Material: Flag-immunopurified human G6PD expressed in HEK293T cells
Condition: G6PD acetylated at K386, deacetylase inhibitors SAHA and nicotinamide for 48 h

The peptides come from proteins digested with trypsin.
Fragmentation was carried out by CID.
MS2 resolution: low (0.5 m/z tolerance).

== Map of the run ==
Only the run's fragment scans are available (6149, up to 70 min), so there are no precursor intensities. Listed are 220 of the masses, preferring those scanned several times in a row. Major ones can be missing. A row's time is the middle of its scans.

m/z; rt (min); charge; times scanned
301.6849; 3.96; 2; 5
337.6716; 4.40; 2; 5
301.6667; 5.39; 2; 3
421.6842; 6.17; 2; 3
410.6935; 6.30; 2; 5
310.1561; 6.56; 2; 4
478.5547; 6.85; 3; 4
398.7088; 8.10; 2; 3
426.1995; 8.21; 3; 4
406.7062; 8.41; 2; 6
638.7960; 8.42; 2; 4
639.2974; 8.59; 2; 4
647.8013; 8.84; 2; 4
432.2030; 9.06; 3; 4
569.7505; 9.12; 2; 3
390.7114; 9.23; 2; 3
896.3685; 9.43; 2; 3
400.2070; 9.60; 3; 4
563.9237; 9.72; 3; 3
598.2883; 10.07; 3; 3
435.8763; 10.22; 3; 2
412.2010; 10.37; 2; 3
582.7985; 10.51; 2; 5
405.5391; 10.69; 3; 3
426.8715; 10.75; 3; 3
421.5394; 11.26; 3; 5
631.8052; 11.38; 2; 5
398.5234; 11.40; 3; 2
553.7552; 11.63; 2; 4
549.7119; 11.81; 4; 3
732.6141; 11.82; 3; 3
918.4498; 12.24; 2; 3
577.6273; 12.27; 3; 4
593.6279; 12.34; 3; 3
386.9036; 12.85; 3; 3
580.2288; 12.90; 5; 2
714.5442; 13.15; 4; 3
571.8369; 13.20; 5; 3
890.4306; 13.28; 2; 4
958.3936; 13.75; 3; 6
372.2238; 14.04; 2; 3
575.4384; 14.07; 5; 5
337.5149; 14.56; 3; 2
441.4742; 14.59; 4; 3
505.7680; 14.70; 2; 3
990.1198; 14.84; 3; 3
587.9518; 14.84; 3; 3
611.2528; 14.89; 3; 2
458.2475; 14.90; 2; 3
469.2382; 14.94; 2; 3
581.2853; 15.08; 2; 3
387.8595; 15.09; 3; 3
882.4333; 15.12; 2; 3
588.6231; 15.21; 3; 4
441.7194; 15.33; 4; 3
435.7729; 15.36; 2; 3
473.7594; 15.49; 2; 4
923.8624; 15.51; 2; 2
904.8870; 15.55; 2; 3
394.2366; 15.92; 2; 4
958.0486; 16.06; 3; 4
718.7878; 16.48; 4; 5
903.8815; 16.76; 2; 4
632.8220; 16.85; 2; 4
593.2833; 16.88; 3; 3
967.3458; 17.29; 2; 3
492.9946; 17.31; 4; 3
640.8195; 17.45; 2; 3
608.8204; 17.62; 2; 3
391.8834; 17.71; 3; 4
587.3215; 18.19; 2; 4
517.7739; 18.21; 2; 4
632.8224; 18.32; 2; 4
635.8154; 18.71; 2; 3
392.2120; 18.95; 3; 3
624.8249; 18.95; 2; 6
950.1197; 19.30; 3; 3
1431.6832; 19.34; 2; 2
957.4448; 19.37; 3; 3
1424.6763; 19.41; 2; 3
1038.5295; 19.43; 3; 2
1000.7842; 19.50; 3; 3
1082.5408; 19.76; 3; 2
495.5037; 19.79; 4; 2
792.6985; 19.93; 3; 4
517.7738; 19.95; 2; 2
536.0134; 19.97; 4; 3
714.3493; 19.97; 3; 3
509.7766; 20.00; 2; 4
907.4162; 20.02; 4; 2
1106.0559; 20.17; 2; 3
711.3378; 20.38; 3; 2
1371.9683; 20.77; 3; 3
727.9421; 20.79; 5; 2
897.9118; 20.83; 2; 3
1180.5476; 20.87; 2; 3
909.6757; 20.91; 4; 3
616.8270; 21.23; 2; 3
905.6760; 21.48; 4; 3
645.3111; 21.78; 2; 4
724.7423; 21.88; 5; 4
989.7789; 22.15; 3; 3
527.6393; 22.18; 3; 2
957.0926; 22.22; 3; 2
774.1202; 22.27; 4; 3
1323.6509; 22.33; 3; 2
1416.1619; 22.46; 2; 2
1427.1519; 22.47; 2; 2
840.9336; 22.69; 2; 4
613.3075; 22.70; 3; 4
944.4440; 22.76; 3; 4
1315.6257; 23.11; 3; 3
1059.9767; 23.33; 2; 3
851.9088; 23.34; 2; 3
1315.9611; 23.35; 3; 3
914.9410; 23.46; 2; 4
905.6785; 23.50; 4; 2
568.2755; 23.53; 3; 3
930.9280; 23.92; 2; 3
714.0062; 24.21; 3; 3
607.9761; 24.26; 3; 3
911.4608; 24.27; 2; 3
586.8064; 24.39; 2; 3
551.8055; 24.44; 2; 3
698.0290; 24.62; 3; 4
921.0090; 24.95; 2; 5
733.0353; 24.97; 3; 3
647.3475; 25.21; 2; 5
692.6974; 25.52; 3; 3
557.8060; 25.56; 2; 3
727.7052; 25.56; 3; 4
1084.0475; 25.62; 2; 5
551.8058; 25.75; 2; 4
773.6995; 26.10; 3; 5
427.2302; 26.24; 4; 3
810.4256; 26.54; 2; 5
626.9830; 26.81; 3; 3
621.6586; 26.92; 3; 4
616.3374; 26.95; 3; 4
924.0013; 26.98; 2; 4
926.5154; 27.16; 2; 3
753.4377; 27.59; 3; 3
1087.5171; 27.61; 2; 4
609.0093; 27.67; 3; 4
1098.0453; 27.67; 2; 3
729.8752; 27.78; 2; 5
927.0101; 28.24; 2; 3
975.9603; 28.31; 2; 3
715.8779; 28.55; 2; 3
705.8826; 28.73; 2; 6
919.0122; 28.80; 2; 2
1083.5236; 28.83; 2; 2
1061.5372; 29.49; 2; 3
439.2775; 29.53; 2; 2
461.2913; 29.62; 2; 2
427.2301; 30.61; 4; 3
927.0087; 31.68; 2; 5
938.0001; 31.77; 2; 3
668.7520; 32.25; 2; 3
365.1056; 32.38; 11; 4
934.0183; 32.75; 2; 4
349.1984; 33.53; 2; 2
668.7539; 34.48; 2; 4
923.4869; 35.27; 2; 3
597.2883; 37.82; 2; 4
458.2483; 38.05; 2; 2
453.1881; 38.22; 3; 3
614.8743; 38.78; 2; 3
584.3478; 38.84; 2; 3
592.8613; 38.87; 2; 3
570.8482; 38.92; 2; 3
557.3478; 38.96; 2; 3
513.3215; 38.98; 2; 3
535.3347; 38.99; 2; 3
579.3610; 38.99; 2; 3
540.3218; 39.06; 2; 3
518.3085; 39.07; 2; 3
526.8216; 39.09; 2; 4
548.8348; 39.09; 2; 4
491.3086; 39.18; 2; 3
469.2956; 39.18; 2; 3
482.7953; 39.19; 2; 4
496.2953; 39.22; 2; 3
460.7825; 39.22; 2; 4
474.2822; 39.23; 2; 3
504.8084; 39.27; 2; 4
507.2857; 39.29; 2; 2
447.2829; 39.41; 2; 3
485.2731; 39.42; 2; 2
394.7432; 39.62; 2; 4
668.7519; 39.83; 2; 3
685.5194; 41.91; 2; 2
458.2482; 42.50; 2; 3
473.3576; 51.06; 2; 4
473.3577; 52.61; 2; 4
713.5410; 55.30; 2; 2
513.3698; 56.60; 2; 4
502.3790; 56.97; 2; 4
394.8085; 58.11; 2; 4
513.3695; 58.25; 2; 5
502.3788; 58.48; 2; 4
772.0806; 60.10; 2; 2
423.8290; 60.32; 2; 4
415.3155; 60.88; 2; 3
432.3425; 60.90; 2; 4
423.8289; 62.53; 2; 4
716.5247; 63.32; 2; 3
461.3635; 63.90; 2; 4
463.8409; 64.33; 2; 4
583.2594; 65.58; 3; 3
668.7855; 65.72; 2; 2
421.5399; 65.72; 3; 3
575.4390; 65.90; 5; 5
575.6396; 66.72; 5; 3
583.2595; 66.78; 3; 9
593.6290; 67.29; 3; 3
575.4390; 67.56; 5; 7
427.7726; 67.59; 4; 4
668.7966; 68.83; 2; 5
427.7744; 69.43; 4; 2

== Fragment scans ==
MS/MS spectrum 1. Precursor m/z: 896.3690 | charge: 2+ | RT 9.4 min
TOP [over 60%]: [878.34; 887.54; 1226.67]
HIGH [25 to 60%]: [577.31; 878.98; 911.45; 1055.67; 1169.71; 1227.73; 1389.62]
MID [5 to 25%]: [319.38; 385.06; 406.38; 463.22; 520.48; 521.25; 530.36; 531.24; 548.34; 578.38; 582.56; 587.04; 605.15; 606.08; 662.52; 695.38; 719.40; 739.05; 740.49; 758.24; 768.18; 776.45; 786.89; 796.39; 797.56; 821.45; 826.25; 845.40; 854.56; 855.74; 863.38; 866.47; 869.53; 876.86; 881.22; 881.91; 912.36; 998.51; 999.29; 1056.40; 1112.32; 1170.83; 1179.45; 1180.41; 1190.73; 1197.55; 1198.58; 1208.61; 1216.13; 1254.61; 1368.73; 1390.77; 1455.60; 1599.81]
Ions assigned:
mz,ion
319.38,y3
406.38,y4
463.22,y5
520.48,y6
548.34,b7-H2O
577.31,y7
578.38,y7 iso1
605.15,y16-H2O(2+) or b8-H2O
662.52,b9-H2O
695.38,y17(2+)
719.40,b10-H2O
739.05,y18(2+)
740.49,y8
776.45,b11-H2O
854.56,y10
855.74,y10 iso1
863.38,b12-H2O
887.54,p-H2O(2+)
911.45,y11
912.36,y11 iso1
998.51,y12
1055.67,y13
1169.71,y15
1170.83,y15 iso1
1197.55,b16-H2O
1198.58,b16-H2O iso1
1208.61,y16-H2O
1226.67,y16
1227.73,y16 iso1
1254.61,b17-H2O
1368.73,b19-H2O
1389.62,y17
1390.77,y17 iso1
1455.60,b20-H2O
1599.81,b22-H2O
Top hit: GGSGGSYGGGGSGGGYGGGSGSR (0.99)
From: Keratin, type I cytoskeletal 9 (KRT9, P35527) (or a close relative), a common contaminant

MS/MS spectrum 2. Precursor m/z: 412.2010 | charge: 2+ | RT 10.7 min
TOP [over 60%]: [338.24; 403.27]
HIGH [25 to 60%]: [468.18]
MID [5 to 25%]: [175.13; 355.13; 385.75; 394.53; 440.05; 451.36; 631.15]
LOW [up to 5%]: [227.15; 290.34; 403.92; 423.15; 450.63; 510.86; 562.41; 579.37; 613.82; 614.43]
Ions assigned:
mz,ion
175.13,y1
338.24,y2
355.13,b4-H2O
403.27,p-H2O(2+)
451.36,y3
468.18,b5-H2O
631.15,b6-H2O
Top hit: EEGGLYR (0.85)
From: Protein misato homolog 1 (MSTO1, Q9BUK6)

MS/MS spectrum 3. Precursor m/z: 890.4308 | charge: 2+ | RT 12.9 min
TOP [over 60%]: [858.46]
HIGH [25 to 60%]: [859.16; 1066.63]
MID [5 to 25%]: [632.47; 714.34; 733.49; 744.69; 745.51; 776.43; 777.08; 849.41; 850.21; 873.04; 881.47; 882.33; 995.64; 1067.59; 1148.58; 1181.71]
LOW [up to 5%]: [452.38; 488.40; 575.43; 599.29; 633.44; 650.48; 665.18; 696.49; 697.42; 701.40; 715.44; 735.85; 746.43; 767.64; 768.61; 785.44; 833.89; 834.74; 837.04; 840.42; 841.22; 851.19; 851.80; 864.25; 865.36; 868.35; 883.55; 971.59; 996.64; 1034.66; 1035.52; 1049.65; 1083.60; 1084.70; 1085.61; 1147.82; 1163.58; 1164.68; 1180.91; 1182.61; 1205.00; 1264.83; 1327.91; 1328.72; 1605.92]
Ions assigned:
mz,ion
575.43,y5
632.47,y6
633.44,y6 iso1
714.34,b6
715.44,b6 iso1
733.49,y13(2+)
745.51,y7
746.43,y7 iso1
777.08,y14(2+)
785.44,b7
833.89,y15(2+)
995.64,y9
996.64,y9 iso1
1035.52,b9
1066.63,y10
1067.59,y10 iso1
1148.58,b10
1181.71,y11
1182.61,y11 iso1
1328.72,y12
Top hit: LNSHM[+15.9949]N[+0.9840]ALHLGSQANR (0.99)
From: Glucose-6-phosphate 1-dehydrogenase (G6PD, P11413)

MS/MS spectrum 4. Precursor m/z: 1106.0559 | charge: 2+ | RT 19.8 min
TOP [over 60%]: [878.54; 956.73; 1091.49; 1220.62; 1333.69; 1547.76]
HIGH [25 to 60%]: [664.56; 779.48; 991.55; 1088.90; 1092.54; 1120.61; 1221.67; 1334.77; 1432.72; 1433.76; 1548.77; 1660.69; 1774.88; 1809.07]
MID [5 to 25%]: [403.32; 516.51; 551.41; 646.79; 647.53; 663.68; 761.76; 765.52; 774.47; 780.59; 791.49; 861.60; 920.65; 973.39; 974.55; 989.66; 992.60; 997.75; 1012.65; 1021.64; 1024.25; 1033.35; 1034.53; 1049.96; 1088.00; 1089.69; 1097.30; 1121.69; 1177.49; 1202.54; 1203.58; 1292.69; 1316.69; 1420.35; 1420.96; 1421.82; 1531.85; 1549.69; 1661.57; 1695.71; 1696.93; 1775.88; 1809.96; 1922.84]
Ions assigned:
mz,ion
403.32,y4
516.51,y5
551.41,b5
647.53,b6-NH3
664.56,b6
765.52,y14-H2O(2+)
774.47,y7-NH3 or y14(2+)
779.48,b7
780.59,b7 iso1
791.49,y7
861.60,b8-NH3
878.54,b8
920.65,y8
956.73,y17(2+)
973.39,b9-H2O
991.55,b9
992.60,b9 iso1
997.75,b18(2+)
1034.53,y9
1091.49,y10
1092.54,y10 iso1
1097.30,p-H2O(2+)
1120.61,b10
1121.69,b10 iso1
1177.49,b11
1202.54,y11-H2O
1203.58,y11-H2O iso1
1220.62,y11
1221.67,y11 iso1
1316.69,y12-NH3
1333.69,y12
1334.77,y12 iso1
1432.72,y13
1433.76,y13 iso1
1531.85,b14-NH3
1547.76,y14
1660.69,y15
1661.57,y15 iso1
1695.71,b15
1774.88,y16
1775.88,y16 iso1
1809.07,b16
1809.96,b16 iso1
1922.84,b17
Top hit: LGEHNIDVLEGNEQFINAAK (0.99)
From: Trypsin (P00761, Sus scrofa), a common contaminant

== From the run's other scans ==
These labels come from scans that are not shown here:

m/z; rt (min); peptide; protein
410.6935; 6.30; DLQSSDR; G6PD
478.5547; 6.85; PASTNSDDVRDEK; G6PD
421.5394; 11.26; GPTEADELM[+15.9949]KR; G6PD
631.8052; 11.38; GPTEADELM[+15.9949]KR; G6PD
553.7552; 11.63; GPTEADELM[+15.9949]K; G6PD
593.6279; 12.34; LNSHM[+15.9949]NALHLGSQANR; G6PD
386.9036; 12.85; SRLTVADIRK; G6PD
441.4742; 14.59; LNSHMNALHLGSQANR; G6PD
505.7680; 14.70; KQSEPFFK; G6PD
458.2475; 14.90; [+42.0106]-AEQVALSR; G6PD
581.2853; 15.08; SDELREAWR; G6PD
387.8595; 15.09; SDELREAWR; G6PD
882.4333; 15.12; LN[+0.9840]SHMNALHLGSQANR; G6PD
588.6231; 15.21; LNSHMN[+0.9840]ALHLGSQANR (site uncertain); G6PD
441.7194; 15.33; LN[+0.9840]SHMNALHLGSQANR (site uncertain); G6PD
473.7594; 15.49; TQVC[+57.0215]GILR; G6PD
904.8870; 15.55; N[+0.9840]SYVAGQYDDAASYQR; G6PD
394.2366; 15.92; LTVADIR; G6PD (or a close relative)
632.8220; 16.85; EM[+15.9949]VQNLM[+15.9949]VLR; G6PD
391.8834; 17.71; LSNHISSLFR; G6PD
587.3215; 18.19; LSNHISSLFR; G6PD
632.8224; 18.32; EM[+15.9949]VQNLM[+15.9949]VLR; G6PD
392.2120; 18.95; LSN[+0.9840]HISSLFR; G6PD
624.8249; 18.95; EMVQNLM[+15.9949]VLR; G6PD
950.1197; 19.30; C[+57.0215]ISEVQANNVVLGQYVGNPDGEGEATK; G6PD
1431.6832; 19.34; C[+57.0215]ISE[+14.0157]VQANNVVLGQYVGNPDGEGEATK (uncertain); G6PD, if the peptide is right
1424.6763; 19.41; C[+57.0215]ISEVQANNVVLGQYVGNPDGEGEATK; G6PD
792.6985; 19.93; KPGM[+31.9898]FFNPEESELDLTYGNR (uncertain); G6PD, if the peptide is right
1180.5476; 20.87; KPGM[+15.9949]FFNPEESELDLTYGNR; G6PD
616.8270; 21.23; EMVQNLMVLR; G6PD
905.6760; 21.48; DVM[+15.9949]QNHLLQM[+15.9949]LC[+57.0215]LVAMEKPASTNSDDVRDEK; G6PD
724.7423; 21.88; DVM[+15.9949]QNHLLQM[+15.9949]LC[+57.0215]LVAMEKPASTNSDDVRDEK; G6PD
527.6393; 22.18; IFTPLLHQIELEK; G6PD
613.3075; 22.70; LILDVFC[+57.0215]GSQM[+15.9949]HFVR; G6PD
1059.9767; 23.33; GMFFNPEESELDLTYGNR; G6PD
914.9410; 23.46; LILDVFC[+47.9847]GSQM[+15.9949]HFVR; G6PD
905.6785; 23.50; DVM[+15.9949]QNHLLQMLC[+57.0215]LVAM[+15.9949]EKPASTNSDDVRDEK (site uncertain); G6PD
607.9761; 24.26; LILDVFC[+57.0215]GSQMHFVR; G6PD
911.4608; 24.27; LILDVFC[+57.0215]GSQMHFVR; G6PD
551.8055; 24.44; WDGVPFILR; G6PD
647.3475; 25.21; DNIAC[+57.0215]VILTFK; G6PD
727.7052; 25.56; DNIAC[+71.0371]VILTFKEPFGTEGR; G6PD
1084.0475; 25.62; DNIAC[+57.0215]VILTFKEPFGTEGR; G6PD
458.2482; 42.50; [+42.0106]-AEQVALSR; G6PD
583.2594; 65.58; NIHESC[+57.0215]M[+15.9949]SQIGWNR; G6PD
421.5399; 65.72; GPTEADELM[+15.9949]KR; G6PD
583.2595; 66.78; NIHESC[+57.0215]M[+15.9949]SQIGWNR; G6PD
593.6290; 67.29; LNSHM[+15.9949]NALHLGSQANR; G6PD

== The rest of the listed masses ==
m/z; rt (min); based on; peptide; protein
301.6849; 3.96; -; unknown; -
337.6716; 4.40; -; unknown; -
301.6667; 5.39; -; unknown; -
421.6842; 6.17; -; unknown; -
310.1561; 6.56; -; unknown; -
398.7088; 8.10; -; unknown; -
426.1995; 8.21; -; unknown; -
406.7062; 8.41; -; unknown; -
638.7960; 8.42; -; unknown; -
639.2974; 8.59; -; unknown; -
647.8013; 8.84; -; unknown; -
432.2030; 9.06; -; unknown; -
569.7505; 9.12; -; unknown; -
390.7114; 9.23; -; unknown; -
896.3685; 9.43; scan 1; GGSGGSYGGGGSGGGYGGGSGSR; KRT9 (or a close relative), a contaminant
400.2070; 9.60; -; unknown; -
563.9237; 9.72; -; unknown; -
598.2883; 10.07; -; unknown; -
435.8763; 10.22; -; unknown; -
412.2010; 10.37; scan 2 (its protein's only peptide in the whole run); EEGGLYR; MSTO1 (rests on one peptide)
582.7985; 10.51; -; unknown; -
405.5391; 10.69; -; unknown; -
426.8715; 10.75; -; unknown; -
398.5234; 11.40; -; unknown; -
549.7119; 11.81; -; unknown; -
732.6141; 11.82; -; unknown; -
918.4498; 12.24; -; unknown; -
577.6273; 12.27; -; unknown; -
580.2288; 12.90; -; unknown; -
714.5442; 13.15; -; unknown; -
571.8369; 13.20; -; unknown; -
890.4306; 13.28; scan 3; LNSHM[+15.9949]N[+0.9840]ALHLGSQANR; G6PD
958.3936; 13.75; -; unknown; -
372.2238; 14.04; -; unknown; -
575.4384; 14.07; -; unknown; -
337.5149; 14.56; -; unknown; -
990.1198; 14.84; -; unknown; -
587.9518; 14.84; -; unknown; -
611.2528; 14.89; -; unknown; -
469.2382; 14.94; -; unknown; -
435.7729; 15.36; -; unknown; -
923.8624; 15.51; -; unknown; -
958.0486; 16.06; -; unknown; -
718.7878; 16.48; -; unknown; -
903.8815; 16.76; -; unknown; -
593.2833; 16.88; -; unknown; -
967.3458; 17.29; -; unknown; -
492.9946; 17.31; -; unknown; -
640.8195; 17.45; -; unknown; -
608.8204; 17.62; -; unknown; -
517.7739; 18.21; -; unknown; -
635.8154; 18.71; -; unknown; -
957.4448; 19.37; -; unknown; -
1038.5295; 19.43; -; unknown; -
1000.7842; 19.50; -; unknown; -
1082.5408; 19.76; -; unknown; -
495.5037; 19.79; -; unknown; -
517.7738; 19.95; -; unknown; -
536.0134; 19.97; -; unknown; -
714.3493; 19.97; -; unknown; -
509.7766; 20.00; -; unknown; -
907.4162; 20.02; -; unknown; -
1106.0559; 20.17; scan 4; LGEHNIDVLEGNEQFINAAK; Trypsin (P00761) of Sus scrofa, a contaminant
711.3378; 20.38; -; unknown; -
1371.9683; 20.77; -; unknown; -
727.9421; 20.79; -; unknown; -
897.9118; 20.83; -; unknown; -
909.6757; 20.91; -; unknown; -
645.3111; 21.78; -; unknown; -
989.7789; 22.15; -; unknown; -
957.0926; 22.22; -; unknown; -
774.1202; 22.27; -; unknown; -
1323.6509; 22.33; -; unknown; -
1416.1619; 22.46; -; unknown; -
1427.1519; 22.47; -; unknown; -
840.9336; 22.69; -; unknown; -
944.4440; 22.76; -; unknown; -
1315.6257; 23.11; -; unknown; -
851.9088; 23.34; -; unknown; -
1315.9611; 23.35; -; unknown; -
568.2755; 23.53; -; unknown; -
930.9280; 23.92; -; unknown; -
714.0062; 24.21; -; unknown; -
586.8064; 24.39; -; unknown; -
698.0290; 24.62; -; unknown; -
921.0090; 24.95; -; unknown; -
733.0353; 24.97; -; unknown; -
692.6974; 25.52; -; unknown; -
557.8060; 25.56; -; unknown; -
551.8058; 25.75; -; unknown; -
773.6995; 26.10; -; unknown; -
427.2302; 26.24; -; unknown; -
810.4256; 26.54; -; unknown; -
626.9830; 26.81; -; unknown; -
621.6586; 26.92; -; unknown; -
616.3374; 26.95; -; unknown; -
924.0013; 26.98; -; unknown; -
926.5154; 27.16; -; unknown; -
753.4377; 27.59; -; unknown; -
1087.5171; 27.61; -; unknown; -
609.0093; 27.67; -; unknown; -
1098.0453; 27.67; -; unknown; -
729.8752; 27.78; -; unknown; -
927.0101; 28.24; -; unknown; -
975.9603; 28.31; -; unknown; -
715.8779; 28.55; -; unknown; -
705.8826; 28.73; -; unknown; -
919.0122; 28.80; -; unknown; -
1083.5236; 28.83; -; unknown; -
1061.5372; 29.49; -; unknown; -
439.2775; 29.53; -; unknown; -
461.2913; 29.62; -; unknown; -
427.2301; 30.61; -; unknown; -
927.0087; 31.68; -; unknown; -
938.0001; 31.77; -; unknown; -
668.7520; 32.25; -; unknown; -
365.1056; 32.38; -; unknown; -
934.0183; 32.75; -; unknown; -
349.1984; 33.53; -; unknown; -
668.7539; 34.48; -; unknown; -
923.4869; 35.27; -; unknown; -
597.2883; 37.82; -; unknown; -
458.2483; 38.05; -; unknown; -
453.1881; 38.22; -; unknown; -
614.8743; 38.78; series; probably an ethoxylated polymer, in a series 44.026 Da apart in neutral mass; -
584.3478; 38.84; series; probably an ethoxylated polymer, in a series 44.026 Da apart in neutral mass; -
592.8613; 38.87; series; probably an ethoxylated polymer, in a series 44.026 Da apart in neutral mass; -
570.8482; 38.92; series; probably an ethoxylated polymer, in a series 44.026 Da apart in neutral mass; -
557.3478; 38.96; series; probably an ethoxylated polymer, in a series 44.026 Da apart in neutral mass; -
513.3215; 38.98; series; probably an ethoxylated polymer, in a series 44.026 Da apart in neutral mass; -
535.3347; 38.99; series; probably an ethoxylated polymer, in a series 44.026 Da apart in neutral mass; -
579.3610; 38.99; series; probably an ethoxylated polymer, in a series 44.026 Da apart in neutral mass; -
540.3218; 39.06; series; probably an ethoxylated polymer, in a series 44.026 Da apart in neutral mass; -
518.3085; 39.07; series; probably an ethoxylated polymer, in a series 44.026 Da apart in neutral mass; -
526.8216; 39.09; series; probably an ethoxylated polymer, in a series 44.026 Da apart in neutral mass; -
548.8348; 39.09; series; probably an ethoxylated polymer, in a series 44.026 Da apart in neutral mass; -
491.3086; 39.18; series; probably an ethoxylated polymer, in a series 44.026 Da apart in neutral mass; -
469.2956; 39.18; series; probably an ethoxylated polymer, in a series 44.026 Da apart in neutral mass; -
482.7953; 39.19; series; probably an ethoxylated polymer, in a series 44.026 Da apart in neutral mass; -
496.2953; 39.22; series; probably an ethoxylated polymer, in a series 44.026 Da apart in neutral mass; -
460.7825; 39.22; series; probably an ethoxylated polymer, in a series 44.026 Da apart in neutral mass; -
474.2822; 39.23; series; probably an ethoxylated polymer, in a series 44.026 Da apart in neutral mass; -
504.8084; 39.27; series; probably an ethoxylated polymer, in a series 44.026 Da apart in neutral mass; -
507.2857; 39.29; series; probably an ethoxylated polymer, in a series 44.026 Da apart in neutral mass; -
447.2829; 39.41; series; probably an ethoxylated polymer, in a series 44.026 Da apart in neutral mass; -
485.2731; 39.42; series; probably an ethoxylated polymer, in a series 44.026 Da apart in neutral mass; -
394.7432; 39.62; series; probably an ethoxylated polymer, in a series 44.026 Da apart in neutral mass; -
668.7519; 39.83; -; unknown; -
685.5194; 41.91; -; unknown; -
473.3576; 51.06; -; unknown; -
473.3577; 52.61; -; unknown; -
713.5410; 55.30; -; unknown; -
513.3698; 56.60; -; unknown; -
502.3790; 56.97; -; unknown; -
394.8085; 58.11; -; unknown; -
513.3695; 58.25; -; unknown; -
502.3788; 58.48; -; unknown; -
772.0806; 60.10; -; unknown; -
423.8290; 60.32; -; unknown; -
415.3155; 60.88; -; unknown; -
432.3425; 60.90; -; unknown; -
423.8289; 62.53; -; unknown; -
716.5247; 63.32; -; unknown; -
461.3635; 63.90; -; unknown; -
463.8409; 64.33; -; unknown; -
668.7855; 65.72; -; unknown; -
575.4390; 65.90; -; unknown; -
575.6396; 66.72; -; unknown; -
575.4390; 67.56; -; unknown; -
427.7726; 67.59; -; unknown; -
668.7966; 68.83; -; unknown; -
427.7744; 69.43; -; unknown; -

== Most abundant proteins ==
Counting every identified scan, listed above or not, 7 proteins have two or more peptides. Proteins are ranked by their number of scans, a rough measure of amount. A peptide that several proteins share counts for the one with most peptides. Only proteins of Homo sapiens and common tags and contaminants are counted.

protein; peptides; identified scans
Glucose-6-phosphate 1-dehydrogenase (G6PD, P11413); 81; 1042
Trypsin (P00761, Sus scrofa), a common contaminant; 4; 26
Keratin, type II cytoskeletal 2 epidermal (KRT2, P35908), a common contaminant; 4; 6
60 kDa heat shock protein, mitochondrial (HSPD1, P10809); 2; 6
Keratin, type I cytoskeletal 9 (KRT9, P35527), a common contaminant; 3; 5
T-complex protein 1 subunit epsilon (CCT5, P48643); 2; 2
Keratin, type II cytoskeletal 1 (KRT1, P04264), a common contaminant; 2; 2